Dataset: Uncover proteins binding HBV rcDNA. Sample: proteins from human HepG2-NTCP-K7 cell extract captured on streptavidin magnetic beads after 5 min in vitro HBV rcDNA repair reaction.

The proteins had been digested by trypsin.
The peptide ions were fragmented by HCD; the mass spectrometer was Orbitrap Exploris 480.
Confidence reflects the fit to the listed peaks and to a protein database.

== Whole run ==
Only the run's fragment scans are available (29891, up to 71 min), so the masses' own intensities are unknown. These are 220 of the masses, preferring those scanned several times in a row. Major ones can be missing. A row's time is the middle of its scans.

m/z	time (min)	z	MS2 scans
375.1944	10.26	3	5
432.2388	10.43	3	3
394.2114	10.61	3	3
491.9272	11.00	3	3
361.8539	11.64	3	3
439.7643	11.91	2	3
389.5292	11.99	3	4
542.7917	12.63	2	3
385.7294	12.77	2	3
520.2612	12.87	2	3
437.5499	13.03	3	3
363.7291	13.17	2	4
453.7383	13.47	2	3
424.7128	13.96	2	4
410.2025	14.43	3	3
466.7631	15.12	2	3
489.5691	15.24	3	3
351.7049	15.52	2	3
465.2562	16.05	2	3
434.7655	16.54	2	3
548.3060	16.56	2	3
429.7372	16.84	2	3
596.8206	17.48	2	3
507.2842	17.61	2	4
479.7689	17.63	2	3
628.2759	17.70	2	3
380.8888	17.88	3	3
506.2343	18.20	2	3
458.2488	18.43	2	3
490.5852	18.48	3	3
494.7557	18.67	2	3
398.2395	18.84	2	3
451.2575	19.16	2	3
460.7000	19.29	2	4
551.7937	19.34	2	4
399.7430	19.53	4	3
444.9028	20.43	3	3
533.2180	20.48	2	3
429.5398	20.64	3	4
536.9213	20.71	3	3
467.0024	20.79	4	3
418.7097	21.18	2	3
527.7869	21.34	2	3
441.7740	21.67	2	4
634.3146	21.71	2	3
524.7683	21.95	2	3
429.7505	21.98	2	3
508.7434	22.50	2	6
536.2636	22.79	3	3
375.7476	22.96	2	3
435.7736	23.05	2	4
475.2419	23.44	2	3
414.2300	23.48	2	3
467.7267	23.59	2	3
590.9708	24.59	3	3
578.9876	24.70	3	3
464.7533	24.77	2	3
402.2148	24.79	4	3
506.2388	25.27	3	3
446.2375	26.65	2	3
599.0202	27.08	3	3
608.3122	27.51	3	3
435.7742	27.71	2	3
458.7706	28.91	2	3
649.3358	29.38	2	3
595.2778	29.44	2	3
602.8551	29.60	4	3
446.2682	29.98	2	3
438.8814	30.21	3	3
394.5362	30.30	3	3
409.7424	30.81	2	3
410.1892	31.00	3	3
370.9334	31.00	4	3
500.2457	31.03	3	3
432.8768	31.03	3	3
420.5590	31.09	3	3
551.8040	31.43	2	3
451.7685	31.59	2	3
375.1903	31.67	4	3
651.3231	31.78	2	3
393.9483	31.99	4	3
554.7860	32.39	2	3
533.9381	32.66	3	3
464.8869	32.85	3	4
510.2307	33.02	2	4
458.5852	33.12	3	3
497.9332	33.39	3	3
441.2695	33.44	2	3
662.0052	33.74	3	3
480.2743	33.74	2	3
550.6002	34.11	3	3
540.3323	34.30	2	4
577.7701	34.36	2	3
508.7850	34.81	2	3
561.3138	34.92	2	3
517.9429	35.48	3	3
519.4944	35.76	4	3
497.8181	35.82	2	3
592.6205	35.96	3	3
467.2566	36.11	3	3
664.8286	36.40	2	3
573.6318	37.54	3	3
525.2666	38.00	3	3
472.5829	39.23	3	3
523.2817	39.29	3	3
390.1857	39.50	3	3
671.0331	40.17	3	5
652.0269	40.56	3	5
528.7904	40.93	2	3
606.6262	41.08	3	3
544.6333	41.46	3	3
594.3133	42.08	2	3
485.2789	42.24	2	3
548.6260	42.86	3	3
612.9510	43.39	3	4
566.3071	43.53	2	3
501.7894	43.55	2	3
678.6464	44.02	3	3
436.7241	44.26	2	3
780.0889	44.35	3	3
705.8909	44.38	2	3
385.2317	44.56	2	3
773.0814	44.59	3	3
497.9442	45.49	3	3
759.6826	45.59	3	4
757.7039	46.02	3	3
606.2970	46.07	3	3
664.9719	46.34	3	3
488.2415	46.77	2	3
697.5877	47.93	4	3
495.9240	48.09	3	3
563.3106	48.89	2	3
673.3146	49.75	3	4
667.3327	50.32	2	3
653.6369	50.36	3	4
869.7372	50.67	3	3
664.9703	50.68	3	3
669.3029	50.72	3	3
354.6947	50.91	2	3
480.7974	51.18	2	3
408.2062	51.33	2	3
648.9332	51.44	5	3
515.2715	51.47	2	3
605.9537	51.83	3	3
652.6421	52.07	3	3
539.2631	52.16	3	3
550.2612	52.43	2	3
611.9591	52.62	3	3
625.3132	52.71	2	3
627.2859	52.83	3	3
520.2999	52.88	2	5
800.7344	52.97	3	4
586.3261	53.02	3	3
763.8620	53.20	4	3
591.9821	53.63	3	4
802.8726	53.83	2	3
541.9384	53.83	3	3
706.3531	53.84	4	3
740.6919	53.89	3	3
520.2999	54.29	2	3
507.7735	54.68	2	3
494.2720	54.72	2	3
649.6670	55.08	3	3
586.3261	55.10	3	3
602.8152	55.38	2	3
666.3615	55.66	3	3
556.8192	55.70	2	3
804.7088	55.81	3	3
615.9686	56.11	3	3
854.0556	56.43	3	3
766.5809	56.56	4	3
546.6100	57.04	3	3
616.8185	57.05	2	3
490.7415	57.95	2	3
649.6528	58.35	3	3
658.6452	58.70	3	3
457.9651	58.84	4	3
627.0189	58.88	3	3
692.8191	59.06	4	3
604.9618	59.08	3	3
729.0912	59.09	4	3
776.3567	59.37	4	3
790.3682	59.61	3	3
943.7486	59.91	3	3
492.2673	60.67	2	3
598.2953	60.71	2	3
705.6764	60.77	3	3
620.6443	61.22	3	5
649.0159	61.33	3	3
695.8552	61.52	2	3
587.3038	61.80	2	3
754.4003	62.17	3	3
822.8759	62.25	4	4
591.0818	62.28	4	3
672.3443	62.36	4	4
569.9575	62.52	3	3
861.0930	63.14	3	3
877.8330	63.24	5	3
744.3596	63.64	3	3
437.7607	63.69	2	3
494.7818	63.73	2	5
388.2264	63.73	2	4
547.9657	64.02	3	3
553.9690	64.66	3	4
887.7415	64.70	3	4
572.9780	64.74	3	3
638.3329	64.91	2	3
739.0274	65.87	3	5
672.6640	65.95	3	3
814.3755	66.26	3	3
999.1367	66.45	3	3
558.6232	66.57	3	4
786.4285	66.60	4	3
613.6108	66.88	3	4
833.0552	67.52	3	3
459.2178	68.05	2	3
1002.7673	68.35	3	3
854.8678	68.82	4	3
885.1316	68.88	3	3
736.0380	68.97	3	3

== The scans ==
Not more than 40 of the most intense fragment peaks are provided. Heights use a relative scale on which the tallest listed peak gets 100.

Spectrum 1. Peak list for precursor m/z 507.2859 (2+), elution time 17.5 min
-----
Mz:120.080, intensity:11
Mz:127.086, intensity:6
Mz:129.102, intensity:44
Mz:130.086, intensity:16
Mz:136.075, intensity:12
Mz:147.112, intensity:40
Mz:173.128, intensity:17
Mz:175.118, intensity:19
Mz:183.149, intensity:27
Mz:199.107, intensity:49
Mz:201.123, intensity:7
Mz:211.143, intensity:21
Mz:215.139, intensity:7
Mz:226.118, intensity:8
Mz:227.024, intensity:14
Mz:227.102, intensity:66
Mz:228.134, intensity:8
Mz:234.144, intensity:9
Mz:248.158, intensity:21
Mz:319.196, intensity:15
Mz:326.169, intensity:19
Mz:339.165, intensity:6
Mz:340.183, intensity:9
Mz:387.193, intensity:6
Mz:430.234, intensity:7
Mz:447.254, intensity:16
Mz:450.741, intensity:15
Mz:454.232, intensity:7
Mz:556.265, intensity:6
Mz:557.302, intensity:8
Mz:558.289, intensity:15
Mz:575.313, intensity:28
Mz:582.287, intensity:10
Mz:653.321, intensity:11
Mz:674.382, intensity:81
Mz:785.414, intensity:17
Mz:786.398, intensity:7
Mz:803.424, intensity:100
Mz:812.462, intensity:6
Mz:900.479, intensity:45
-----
What it could be:
#1 LPEVQQATK [very strong]
From: Treacle protein (TCOF1, Q13428)
Labelled peaks: [(147.112, "y1"), (248.158, "y2"), (319.196, "y3"), (447.254, "y4"), (575.313, "y5"), (674.382, "y6"), (803.424, "y7"), (900.479, "y8"), (450.741, "y8++"), (211.143, "b2"), (340.183, "b3"), (129.102, "y1-H2O"), (130.086, "y1-NH3"), (430.234, "y4-NH3"), (557.302, "y5-H2O"), (558.289, "y5-NH3"), (785.414, "y7-H2O"), (786.398, "y7-NH3"), (183.149, "a2"), (199.107, "internal PE-CO"), (227.102, "internal PE"), (228.134, "internal VQ"), (326.169, "internal PEV"), (582.287, "internal PEVQQ"), (653.321, "internal PEVQQA")]

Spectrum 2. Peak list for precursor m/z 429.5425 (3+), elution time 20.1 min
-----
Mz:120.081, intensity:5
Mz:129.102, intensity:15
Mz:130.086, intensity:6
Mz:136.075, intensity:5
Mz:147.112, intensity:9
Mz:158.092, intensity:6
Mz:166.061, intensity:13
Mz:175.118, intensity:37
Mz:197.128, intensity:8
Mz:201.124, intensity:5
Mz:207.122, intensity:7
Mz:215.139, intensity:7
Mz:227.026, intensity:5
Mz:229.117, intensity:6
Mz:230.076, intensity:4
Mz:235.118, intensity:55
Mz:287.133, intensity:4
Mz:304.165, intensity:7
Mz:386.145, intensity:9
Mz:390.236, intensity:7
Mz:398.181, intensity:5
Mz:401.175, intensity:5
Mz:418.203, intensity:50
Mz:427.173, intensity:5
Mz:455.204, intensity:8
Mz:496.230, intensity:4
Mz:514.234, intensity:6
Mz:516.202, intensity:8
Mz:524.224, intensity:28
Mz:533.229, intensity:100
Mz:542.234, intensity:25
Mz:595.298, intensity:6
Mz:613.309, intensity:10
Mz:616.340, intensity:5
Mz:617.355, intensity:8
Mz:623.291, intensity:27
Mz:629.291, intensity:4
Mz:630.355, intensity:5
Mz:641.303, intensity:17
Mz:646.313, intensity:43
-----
What it could be:
#1 PHYGSVLDNER [very strong]
From: Ras GTPase-activating-like protein IQGAP1 (IQGAP1, P46940)
Labelled peaks: [(175.118, "y1"), (418.203, "y3"), (533.229, "y4"), (646.313, "y5"), (235.118, "b2"), (398.181, "b3"), (455.204, "b4"), (542.234, "b5"), (641.303, "b6"), (158.092, "y1-NH3"), (287.133, "y2-NH3"), (401.175, "y3-NH3"), (516.202, "y4-NH3"), (629.291, "y5-NH3"), (524.224, "b5-H2O"), (623.291, "b6-H2O"), (207.122, "a2"), (613.309, "a6"), (201.124, "internal LD-CO"), (229.117, "internal LD"), (230.076, "internal DN"), (136.075, "immonium Y")]

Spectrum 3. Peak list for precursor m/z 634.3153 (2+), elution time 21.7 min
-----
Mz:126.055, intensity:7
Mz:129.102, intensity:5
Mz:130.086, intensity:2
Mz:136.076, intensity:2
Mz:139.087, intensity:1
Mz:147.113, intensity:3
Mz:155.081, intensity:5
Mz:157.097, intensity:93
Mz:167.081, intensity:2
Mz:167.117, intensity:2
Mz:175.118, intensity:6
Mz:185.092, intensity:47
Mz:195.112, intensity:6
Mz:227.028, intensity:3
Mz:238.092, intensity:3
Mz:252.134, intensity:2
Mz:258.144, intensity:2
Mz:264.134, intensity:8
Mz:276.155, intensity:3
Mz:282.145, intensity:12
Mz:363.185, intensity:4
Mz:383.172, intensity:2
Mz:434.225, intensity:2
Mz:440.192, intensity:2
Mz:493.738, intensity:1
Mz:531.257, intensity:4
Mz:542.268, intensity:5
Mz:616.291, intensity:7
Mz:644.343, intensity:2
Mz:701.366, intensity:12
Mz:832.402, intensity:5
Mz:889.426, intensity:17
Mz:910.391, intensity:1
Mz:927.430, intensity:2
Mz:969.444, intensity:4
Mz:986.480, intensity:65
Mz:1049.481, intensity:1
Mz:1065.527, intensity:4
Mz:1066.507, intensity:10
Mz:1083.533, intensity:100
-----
What it could be:
#1 SPPPGMGLNQNR [very strong]
From: Splicing factor, proline- and glutamine-rich (SFPQ, P23246)
Labelled peaks: [(175.118, "y1"), (531.257, "y4"), (644.343, "y5"), (701.366, "y6"), (832.402, "y7"), (889.426, "y8"), (986.480, "y9"), (493.738, "y9++"), (1083.533, "y10"), (542.268, "y10++"), (185.092, "b2"), (282.145, "b3"), (969.444, "y9-NH3"), (1066.507, "y10-NH3"), (167.081, "b2-H2O"), (264.134, "b3-H2O"), (157.097, "a2"), (155.081, "internal PG"), (167.117, "internal PP-CO"), (195.112, "internal PP"), (252.134, "internal PPG"), (383.172, "internal PPGM"), (440.192, "internal PPGMG")]

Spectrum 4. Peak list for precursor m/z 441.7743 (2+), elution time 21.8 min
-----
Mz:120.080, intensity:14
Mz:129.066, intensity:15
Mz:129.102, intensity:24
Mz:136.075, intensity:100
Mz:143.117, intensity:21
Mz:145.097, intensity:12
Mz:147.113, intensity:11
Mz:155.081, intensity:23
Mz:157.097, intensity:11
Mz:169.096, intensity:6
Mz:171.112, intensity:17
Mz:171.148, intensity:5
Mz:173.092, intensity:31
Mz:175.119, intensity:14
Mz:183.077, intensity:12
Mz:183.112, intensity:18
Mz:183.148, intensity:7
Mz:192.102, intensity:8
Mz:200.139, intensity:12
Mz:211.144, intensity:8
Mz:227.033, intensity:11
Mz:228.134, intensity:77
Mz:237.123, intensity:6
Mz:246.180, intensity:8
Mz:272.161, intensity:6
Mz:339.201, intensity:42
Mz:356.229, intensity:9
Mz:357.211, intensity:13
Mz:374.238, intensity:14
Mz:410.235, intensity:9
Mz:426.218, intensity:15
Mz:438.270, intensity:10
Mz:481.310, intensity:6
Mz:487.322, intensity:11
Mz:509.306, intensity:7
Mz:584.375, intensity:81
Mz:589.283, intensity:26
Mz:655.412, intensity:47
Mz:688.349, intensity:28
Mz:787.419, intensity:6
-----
What it could be:
#1 AGVAPLQVK [very strong]
From: Filamin-A (FLNA, P21333)
Labelled peaks: [(147.113, "y1"), (246.180, "y2"), (374.238, "y3"), (487.322, "y4"), (584.375, "y5"), (655.412, "y6"), (129.066, "b2"), (228.134, "b3"), (509.306, "b6"), (129.102, "y1-H2O"), (356.229, "y3-H2O"), (357.211, "y3-NH3"), (200.139, "a3"), (481.310, "a6"), (339.201, "internal PLQ"), (438.270, "internal PLQV")]

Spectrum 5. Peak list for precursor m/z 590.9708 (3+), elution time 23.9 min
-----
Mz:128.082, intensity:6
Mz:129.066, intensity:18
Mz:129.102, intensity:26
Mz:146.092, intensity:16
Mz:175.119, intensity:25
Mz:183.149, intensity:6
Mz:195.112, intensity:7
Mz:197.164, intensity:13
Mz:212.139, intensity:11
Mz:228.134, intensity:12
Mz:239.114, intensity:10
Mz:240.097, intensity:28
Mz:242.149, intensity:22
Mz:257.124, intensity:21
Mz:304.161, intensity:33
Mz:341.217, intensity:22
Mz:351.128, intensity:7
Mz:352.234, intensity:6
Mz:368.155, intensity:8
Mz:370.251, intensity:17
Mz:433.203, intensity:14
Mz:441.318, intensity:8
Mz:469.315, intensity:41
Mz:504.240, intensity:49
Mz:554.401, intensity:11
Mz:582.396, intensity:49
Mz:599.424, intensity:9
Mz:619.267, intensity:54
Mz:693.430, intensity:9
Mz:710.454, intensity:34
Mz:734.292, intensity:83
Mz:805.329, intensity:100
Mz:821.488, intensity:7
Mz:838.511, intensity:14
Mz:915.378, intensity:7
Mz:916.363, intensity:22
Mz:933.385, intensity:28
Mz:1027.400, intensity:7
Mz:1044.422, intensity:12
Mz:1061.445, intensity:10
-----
What it could be:
#1 KIQVLQQQADDAEER [very strong]
From: Isoform 2 of Tropomyosin alpha-3 chain (TPM3, P06753-2) (or a close relative)
Labelled peaks: [(175.119, "y1"), (304.161, "y2"), (433.203, "y3"), (504.240, "y4"), (619.267, "y5"), (734.292, "y6"), (805.329, "y7"), (933.385, "y8"), (1061.445, "y9"), (469.315, "b4"), (582.396, "b5"), (710.454, "b6"), (838.511, "b7"), (915.378, "y8-H2O"), (916.363, "y8-NH3"), (1044.422, "y9-NH3"), (352.234, "b3-H2O"), (693.430, "b6-NH3"), (821.488, "b7-NH3"), (441.318, "a4"), (554.401, "a5"), (228.134, "internal QV"), (242.149, "internal IQ"), (257.124, "internal QQ"), (341.217, "internal IQV")]

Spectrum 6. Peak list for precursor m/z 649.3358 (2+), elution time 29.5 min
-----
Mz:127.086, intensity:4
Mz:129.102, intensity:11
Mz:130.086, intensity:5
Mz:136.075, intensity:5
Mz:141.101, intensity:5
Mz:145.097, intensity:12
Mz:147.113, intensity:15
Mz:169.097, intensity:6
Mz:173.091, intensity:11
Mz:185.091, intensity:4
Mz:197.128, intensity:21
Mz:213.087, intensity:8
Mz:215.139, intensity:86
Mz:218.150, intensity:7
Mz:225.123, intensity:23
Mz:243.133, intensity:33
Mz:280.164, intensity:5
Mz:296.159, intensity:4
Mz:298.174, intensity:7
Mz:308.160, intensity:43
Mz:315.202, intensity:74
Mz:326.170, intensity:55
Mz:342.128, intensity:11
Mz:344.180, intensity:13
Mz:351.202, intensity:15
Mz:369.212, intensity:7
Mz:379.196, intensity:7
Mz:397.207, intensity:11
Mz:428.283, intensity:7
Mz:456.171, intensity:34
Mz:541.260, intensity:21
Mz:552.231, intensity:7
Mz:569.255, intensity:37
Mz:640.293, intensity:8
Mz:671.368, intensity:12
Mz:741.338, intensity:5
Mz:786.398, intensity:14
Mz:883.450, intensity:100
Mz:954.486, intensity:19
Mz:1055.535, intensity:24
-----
What it could be:
#1 ELTAPDENIPAK [very strong]
From: DNA topoisomerase 1 (TOP1, P11387)
Labelled peaks: [(147.113, "y1"), (218.150, "y2"), (315.202, "y3"), (428.283, "y4"), (671.368, "y6"), (786.398, "y7"), (883.450, "y8"), (954.486, "y9"), (1055.535, "y10"), (243.133, "b2"), (344.180, "b3"), (129.102, "y1-H2O"), (130.086, "y1-NH3"), (298.174, "y3-NH3"), (225.123, "b2-H2O"), (326.170, "b3-H2O"), (397.207, "b4-H2O"), (215.139, "a2"), (141.101, "internal AP-CO"), (145.097, "internal TA-CO"), (169.097, "internal AP"), (173.091, "internal TA"), (185.091, "internal PD-CO"), (213.087, "internal PD"), (342.128, "internal PDE"), (456.171, "internal PDEN"), (569.255, "internal PDENI")]

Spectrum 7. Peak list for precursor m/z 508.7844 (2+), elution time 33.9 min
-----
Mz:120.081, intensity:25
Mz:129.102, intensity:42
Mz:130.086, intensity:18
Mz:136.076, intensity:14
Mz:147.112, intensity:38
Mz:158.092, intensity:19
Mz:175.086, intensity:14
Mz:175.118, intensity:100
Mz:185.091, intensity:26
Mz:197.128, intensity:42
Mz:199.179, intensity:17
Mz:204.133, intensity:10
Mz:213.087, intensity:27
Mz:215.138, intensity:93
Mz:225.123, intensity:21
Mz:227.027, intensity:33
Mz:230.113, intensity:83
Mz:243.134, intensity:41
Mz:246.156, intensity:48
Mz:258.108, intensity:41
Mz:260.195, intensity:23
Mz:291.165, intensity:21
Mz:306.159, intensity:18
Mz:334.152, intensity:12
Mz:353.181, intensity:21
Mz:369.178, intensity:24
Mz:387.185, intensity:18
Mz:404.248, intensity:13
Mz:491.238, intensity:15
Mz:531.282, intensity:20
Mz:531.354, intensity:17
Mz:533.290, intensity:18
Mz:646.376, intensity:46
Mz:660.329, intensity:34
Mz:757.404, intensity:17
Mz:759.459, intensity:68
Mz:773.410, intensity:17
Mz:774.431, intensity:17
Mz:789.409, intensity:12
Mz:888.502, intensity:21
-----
What it could be:
#1 EIQLEISGK [very strong]
From: Nucleolar complex protein 2 homolog (NOC2L, Q9Y3T9)
Labelled peaks: [(147.112, "y1"), (204.133, "y2"), (291.165, "y3"), (404.248, "y4"), (533.290, "y5"), (646.376, "y6"), (774.431, "y7"), (243.134, "b2"), (129.102, "y1-H2O"), (130.086, "y1-NH3"), (757.404, "y7-NH3"), (225.123, "b2-H2O"), (353.181, "b3-H2O"), (215.138, "a2"), (387.185, "internal EISG")]

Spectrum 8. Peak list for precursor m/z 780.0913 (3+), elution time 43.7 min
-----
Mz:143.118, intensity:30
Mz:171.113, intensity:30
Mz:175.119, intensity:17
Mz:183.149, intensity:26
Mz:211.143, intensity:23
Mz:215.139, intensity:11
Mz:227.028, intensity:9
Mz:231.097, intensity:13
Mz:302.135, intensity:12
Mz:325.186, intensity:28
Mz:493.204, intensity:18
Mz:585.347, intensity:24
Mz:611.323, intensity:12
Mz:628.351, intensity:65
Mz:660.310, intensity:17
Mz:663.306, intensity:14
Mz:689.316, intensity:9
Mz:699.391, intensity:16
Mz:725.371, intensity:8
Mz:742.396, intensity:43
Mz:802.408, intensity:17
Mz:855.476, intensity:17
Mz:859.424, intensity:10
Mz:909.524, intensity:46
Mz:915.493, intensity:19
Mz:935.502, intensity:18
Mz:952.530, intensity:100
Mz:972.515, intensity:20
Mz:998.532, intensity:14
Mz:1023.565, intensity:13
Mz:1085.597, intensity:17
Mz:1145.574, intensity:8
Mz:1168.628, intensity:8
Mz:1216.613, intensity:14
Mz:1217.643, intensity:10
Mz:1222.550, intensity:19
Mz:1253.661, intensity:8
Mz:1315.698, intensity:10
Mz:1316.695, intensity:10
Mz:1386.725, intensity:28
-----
What it could be:
#1 VAPEEHPVLLTEAPLNPK(+43.01)ANR [strong]
From: Actin, cytoplasmic 2 (ACTG1, P63261) (or a close relative)
Labelled peaks: [(175.119, "y1"), (628.351, "y5"), (742.396, "y6"), (855.476, "y7"), (952.530, "y8"), (1023.565, "y9"), (1253.661, "y11"), (171.113, "b2"), (663.306, "b6"), (859.424, "b8"), (972.515, "b9"), (1085.597, "b10"), (1315.698, "b12"), (1386.725, "b13"), (611.323, "y5-NH3"), (725.371, "y6-NH3"), (935.502, "y8-NH3"), (1168.628, "b11-H2O"), (143.118, "a2"), (183.149, "internal PL-CO"), (211.143, "internal PL"), (215.139, "internal LT"), (231.097, "internal TE"), (302.135, "internal TEA"), (325.186, "internal PLN"), (493.204, "internal PEEH"), (1316.695, "b12 iso1")]

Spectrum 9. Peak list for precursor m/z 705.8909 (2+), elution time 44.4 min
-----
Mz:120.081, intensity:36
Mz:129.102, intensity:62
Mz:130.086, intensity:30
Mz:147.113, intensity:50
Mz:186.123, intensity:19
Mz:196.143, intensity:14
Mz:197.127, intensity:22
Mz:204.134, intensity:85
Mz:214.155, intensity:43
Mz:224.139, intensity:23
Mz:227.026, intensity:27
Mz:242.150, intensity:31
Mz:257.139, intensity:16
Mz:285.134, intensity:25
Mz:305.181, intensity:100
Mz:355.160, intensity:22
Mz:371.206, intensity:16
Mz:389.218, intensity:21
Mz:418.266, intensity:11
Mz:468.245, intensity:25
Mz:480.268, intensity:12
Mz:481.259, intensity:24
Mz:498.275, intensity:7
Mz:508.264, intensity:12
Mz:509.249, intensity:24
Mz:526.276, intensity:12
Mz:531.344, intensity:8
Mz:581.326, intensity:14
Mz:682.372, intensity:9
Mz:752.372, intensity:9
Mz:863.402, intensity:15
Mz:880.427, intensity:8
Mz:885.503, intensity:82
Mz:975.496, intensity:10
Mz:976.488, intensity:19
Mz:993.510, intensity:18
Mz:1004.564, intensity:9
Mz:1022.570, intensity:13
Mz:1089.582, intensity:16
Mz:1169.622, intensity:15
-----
What it could be:
#1 QLFHPEQLITGK [strong]
From: Tubulin alpha-1A chain (TUBA1A, Q71U36) (or a close relative)
Labelled peaks: [(147.113, "y1"), (204.134, "y2"), (305.181, "y3"), (418.266, "y4"), (531.344, "y5"), (885.503, "y8"), (1022.570, "y9"), (1169.622, "y10"), (242.150, "b2"), (389.218, "b3"), (526.276, "b4"), (752.372, "b6"), (880.427, "b7"), (993.510, "b8"), (129.102, "y1-H2O"), (130.086, "y1-NH3"), (186.123, "y2-H2O"), (224.139, "b2-H2O"), (371.206, "b3-H2O"), (508.264, "b4-H2O"), (509.249, "b4-NH3"), (863.402, "b7-NH3"), (975.496, "b8-H2O"), (976.488, "b8-NH3"), (214.155, "a2"), (257.139, "internal FH-CO"), (285.134, "internal FH"), (355.160, "internal PEQ"), (468.245, "internal PEQL"), (581.326, "internal PEQLI"), (682.372, "internal PEQLIT"), (120.081, "immonium F")]

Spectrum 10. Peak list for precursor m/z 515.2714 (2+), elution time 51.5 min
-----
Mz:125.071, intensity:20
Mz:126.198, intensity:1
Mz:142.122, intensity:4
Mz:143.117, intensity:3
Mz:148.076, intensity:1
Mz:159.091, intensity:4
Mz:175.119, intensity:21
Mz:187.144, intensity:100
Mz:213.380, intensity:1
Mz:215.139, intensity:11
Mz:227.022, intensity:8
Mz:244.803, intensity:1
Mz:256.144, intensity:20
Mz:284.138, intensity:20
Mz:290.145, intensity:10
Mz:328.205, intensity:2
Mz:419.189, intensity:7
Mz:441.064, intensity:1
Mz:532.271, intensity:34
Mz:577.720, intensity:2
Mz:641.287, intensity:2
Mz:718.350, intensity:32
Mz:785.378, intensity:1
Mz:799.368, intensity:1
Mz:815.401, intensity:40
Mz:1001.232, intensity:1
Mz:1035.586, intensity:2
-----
What it could be:
#1 TIPWLEDR [very strong]
From: Alpha-actinin-4 (ACTN4, O43707)
Labelled peaks: [(175.119, "y1"), (290.145, "y2"), (419.189, "y3"), (532.271, "y4"), (718.350, "y5"), (815.401, "y6"), (215.139, "b2"), (187.144, "a2"), (256.144, "internal PW-CO"), (284.138, "internal PW"), (641.287, "internal PWLED"), (159.091, "immonium W")]

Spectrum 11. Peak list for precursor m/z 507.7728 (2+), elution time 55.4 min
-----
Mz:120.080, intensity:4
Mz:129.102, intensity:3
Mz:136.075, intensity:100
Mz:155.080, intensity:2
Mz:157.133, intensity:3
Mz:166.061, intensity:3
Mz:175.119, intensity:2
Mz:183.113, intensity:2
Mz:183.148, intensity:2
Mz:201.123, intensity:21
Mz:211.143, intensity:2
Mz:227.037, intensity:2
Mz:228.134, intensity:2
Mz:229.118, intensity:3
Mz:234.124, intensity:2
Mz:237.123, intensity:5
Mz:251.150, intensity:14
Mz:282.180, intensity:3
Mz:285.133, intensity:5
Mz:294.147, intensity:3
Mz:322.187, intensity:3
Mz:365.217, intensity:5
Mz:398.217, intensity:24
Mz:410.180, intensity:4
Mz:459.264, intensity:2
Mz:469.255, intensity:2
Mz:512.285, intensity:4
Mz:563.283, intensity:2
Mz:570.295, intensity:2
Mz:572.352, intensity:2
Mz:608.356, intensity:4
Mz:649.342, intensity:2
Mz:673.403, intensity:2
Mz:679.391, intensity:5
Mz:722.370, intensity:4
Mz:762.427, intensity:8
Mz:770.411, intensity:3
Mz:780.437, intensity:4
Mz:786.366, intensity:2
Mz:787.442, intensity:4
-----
What it could be:
#1 ATQKTYFR [moderate]
From: Secreted frizzled-related protein 3 (FRZB, Q92765), if the peptide is right
Labelled peaks: [(175.119, "y1"), (322.187, "y2"), (155.080, "b2-H2O"), (512.285, "b5-H2O"), (120.080, "immonium F"), (136.075, "immonium Y")]

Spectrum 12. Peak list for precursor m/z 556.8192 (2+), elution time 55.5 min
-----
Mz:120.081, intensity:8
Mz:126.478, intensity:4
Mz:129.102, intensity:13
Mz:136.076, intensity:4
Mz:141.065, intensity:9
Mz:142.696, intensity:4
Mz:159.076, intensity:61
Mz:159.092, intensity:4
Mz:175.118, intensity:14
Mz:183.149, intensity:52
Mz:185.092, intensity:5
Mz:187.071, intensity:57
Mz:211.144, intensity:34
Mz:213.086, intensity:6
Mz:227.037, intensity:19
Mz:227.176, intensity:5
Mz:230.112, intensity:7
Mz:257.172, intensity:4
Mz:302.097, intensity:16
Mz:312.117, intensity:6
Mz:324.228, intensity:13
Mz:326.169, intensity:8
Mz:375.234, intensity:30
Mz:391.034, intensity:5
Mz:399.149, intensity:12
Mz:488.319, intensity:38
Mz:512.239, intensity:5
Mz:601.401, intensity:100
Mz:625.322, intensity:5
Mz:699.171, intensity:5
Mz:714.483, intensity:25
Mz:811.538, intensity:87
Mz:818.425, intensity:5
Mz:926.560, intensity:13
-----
What it could be:
#1 DADPILISLR [very strong]
From: Coronin-1B (CORO1B, Q9BR76)
Labelled peaks: [(175.118, "y1"), (375.234, "y3"), (488.319, "y4"), (601.401, "y5"), (714.483, "y6"), (811.538, "y7"), (926.560, "y8"), (187.071, "b2"), (302.097, "b3"), (399.149, "b4"), (512.239, "b5"), (625.322, "b6"), (159.076, "a2"), (183.149, "internal PI-CO"), (185.092, "internal DP-CO"), (211.144, "internal PI"), (213.086, "internal DP"), (227.176, "internal IL"), (324.228, "internal PIL"), (326.169, "internal DPI")]

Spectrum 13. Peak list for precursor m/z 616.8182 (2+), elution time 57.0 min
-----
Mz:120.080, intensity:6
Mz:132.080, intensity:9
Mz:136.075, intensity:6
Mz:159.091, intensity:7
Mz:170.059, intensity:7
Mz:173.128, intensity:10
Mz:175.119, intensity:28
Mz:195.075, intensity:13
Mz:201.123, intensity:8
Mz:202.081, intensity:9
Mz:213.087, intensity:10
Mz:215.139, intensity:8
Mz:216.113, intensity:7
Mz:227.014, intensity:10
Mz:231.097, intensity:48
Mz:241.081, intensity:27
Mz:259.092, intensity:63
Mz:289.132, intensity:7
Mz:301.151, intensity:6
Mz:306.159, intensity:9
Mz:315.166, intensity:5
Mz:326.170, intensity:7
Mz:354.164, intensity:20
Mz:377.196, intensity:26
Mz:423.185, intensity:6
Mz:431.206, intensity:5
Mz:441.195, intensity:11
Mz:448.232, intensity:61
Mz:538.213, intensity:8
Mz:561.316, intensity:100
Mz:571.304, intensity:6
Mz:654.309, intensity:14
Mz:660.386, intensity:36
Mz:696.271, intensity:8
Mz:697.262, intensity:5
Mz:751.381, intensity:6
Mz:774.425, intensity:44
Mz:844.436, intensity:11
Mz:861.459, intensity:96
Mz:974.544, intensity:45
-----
What it could be:
#1 EELSNVLAAMR [very strong]
From: Large ribosomal subunit protein eL36 (RPL36, Q9Y3U8)
Labelled peaks: [(175.119, "y1"), (306.159, "y2"), (377.196, "y3"), (448.232, "y4"), (561.316, "y5"), (660.386, "y6"), (774.425, "y7"), (861.459, "y8"), (974.544, "y9"), (259.092, "b2"), (289.132, "y2-NH3"), (431.206, "y4-NH3"), (844.436, "y8-NH3"), (241.081, "b2-H2O"), (354.164, "b3-H2O"), (441.195, "b4-H2O"), (654.309, "b6-H2O"), (231.097, "a2"), (173.128, "internal LS-CO"), (201.123, "internal LS"), (202.081, "internal SN"), (301.151, "internal SNV"), (315.166, "internal LSN")]

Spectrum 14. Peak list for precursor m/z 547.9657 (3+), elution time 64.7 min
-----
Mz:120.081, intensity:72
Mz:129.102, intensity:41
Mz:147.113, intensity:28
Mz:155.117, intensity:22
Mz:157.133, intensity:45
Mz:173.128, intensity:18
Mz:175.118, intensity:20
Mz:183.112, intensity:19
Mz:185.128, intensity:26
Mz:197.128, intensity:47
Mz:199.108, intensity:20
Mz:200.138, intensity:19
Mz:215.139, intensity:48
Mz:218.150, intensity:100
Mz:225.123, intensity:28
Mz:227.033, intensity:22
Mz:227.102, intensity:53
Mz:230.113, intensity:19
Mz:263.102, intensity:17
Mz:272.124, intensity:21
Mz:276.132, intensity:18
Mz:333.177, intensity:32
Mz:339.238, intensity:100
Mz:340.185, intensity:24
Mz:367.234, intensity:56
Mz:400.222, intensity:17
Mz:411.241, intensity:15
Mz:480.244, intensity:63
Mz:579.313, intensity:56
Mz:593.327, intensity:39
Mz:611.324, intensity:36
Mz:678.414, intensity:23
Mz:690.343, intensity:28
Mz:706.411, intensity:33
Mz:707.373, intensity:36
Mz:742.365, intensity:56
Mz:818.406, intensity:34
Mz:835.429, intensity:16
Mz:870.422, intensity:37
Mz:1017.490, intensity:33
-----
What it could be:
#1 ALT(-18.01)VPELTQQVFDAK [weak]
#2 ALTVPE(-18.01)LTQQVFDAK [very weak]
#3 ALTVPELT(-18.01)QQVFDAK [very weak]
From: Tubulin beta chain (TUBB, P07437)
Labelled peaks (top candidate): [(147.113, "y1"), (218.150, "y2"), (333.177, "y3"), (480.244, "y4"), (579.313, "y5"), (707.373, "y6"), (835.429, "y7"), (185.128, "b2"), (367.234, "b4"), (593.327, "b6"), (706.411, "b7"), (129.102, "y1-H2O"), (200.138, "y2-H2O"), (690.343, "y6-NH3"), (818.406, "y7-NH3"), (157.133, "a2"), (339.238, "a4"), (678.414, "a7"), (155.117, "internal T(-18.01)V-CO"), (183.112, "internal T(-18.01)V"), (197.128, "internal LT(-18.01)"), (199.108, "internal PE-CO"), (215.139, "internal LT"), (227.102, "internal PE"), (230.113, "internal TQ"), (263.102, "internal FD"), (340.185, "internal PEL"), (120.081, "immonium F")]

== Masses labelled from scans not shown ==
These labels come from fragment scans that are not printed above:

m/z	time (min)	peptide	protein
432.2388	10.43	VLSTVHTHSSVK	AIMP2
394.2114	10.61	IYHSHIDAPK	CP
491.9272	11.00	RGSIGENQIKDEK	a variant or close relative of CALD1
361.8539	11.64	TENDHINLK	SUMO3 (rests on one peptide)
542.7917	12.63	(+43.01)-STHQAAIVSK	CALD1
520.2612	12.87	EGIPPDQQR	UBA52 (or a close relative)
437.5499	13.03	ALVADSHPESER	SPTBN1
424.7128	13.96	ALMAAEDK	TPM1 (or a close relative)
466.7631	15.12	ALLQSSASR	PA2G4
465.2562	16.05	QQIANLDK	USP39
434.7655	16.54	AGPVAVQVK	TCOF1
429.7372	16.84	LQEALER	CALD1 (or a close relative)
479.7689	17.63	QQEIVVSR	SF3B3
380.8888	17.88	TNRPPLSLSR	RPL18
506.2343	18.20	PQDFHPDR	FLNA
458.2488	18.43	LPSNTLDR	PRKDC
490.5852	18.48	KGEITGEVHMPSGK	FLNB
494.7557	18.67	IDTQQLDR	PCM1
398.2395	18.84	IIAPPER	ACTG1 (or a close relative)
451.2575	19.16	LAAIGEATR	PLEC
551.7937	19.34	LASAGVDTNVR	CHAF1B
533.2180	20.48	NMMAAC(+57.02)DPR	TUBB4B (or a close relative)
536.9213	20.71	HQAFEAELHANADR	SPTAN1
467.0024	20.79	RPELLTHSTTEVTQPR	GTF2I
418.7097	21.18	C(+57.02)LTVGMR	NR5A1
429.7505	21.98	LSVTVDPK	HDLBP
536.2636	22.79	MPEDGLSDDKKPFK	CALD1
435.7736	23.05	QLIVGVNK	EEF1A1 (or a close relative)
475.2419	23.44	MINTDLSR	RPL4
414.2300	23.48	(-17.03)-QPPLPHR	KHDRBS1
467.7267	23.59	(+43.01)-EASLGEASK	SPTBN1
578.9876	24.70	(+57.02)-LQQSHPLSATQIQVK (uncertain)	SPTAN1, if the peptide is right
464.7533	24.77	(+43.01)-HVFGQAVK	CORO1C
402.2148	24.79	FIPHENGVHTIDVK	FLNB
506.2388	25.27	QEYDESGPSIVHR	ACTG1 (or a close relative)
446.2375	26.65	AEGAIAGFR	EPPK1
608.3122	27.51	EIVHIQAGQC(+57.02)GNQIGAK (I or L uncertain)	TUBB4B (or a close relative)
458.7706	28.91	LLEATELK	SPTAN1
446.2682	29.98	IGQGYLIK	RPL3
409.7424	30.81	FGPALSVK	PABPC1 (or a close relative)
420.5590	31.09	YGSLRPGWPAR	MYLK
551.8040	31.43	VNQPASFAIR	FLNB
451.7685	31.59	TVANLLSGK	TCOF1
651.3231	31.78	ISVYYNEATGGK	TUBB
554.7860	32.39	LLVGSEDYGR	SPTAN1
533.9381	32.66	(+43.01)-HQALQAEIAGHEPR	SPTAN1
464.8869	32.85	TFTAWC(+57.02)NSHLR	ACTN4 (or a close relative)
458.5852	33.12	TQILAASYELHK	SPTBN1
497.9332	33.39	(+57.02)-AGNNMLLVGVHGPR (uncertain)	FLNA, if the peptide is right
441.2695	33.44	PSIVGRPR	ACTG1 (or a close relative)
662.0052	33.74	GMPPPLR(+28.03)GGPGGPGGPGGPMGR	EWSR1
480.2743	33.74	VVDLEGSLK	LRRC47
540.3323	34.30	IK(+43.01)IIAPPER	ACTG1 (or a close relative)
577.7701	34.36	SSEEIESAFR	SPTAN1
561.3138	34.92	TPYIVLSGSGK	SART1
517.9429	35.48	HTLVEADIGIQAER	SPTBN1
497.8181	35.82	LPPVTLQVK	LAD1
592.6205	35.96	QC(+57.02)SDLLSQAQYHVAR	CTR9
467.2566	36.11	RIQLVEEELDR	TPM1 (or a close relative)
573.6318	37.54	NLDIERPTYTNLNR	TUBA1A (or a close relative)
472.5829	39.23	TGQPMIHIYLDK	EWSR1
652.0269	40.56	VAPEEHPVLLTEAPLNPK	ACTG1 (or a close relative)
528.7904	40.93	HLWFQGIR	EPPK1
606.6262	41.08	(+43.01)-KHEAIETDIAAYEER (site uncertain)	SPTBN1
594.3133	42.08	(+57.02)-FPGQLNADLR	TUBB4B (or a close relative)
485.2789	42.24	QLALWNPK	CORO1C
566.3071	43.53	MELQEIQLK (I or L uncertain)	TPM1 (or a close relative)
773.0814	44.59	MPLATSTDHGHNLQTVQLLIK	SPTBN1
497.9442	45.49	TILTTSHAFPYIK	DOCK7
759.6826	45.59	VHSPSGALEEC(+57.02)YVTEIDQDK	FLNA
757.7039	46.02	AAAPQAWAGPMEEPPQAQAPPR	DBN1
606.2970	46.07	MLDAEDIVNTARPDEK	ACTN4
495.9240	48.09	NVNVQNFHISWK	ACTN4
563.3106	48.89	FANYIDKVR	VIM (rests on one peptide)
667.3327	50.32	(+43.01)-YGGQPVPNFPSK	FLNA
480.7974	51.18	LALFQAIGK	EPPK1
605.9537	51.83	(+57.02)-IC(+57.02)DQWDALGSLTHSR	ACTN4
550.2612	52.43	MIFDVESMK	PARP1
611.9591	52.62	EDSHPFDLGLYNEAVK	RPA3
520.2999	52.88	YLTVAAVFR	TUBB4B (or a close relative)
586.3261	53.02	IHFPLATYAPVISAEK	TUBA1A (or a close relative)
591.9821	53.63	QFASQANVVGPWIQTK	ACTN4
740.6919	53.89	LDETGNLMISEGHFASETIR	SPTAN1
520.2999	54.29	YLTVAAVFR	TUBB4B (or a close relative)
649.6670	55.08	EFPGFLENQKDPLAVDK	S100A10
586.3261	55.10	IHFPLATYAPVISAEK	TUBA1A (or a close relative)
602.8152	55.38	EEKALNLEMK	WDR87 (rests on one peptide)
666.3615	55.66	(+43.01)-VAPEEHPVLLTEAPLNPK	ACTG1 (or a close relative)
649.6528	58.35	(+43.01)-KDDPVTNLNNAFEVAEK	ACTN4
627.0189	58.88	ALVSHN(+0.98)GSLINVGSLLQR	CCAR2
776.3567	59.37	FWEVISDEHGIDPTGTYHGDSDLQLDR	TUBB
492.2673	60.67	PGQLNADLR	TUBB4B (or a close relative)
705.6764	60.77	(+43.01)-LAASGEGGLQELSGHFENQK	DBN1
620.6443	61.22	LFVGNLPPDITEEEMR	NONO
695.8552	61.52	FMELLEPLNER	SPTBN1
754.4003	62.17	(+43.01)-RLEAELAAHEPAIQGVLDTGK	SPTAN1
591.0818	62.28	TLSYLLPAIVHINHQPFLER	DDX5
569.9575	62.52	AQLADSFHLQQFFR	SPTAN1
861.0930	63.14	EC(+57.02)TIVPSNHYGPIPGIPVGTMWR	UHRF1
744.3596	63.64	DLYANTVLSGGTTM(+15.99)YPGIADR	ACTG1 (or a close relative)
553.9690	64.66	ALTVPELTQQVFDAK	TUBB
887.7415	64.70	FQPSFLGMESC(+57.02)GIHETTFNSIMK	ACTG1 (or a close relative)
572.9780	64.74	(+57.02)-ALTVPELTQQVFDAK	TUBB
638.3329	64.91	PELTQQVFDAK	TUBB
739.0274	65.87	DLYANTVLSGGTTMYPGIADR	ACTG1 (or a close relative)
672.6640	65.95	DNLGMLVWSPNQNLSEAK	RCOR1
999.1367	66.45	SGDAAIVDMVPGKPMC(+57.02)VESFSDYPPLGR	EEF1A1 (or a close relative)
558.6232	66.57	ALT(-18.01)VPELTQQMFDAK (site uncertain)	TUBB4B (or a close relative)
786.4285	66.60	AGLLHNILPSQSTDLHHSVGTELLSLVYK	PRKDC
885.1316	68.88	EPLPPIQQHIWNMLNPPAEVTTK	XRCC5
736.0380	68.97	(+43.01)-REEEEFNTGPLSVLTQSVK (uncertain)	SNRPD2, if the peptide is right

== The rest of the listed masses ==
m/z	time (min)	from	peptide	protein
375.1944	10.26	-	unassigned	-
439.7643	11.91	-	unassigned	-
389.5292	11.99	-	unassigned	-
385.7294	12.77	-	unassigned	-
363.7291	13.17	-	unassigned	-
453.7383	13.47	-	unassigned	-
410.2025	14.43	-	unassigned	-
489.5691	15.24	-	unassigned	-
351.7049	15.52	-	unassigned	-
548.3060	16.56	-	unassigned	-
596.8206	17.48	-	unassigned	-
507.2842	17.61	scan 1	LPEVQQATK	TCOF1
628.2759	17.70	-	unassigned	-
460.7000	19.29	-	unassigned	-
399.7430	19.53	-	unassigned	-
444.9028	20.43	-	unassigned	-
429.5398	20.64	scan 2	PHYGSVLDNER	IQGAP1
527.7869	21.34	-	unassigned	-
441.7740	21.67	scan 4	AGVAPLQVK	FLNA
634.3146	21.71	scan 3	SPPPGMGLNQNR	SFPQ
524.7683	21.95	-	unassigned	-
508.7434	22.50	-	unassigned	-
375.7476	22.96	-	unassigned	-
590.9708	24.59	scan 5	KIQVLQQQADDAEER	TPM3 (or a close relative)
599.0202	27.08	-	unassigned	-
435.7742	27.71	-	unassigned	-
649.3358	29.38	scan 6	ELTAPDENIPAK	TOP1
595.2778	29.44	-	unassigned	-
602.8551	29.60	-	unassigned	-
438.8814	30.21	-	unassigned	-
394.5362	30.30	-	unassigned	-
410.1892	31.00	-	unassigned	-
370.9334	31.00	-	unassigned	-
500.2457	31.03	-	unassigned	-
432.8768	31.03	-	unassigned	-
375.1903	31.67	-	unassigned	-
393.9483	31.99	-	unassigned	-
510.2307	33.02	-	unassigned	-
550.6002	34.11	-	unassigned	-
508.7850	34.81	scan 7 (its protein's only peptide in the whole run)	EIQLEISGK	NOC2L (rests on one peptide)
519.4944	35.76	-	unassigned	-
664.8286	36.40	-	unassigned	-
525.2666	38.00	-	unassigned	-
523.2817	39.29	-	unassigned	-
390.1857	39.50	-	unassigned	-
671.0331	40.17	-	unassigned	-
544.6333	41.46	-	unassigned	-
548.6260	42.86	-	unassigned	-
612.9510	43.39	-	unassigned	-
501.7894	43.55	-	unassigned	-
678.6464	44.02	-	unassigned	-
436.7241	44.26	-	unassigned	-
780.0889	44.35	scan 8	VAPEEHPVLLTEAPLNPK(+43.01)ANR	ACTG1 (or a close relative)
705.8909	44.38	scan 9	QLFHPEQLITGK	TUBA1A (or a close relative)
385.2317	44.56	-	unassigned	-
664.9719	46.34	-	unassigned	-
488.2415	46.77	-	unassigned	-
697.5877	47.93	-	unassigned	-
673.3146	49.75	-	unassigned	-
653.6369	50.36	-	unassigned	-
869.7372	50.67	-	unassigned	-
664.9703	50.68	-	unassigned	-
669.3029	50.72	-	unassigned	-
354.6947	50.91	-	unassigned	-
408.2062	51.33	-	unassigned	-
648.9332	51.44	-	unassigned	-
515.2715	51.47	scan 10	TIPWLEDR	ACTN4
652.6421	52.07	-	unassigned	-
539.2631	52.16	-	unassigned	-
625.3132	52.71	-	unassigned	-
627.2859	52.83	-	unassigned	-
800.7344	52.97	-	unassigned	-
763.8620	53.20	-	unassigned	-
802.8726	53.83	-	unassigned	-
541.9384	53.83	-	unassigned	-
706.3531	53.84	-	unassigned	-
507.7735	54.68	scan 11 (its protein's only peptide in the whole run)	ATQKTYFR (uncertain)	FRZB, if the peptide is right (rests on one peptide)
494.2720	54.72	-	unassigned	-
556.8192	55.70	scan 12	DADPILISLR	CORO1B
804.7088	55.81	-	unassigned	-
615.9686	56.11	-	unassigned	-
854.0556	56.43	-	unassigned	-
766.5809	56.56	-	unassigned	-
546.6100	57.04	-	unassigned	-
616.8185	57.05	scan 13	EELSNVLAAMR	RPL36
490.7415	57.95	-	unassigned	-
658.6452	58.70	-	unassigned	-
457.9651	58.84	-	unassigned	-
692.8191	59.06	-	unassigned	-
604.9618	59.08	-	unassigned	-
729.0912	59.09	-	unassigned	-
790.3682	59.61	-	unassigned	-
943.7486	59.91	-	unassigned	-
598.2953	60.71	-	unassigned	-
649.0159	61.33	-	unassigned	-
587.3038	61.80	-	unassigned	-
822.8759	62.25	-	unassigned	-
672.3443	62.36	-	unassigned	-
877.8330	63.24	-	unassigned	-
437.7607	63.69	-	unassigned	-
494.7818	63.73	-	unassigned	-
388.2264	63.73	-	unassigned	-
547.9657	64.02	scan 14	ALT(-18.01)VPELTQQVFDAK (site uncertain)	TUBB
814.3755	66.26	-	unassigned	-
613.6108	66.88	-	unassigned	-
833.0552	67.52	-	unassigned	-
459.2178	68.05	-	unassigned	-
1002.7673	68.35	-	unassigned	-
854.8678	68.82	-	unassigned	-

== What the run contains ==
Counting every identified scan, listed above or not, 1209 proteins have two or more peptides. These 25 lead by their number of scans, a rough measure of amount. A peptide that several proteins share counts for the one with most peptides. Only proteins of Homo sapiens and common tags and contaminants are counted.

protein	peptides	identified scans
Spectrin alpha chain, non-erythrocytic 1 (SPTAN1, Q13813)	236	451
Spectrin beta chain, non-erythrocytic 1 (SPTBN1, Q01082)	211	406
Filamin-A (FLNA, P21333)	180	346
Actin, cytoplasmic 2 (ACTG1, P63261) (or a close relative)	85	291
Filamin-B (FLNB, O75369)	153	266
Alpha-actinin-4 (ACTN4, O43707)	121	264
Desmoplakin (DSP, P15924)	165	238
DNA-dependent protein kinase catalytic subunit (PRKDC, P78527)	149	181
Plectin (PLEC, Q15149)	145	172
Epiplakin (EPPK1, P58107)	111	157
Tubulin alpha-1A chain (TUBA1A, Q71U36) (or a close relative)	58	156
Tubulin beta-4B chain (TUBB4B, P68371)	48	155
Myosin-10 (MYH10, P35580)	108	146
Microtubule-actin cross-linking factor 1, isoforms 1/2/3/4/5 (MACF1, Q9UPN3)	131	138
Keratin, type II cytoskeletal 8 (KRT8, P05787)	51	111
Ras GTPase-activating-like protein IQGAP1 (IQGAP1, P46940)	70	102
Coronin-1C (CORO1C, Q9ULV4)	49	98
Caldesmon (CALD1, Q05682)	61	94
Tropomyosin alpha-1 chain (TPM1, P09493)	43	92
Myosin-9 (MYH9, P35579)	69	91
Unconventional myosin-XVIIIa (MYO18A, Q92614)	78	88
Villin-1 (VIL1, P09327)	45	80
Fascin (FSCN1, Q16658)	40	78
Heterogeneous nuclear ribonucleoprotein M (HNRNPM, P52272)	48	76
Cytoplasmic dynein 1 heavy chain 1 (DYNC1H1, Q14204)	71	73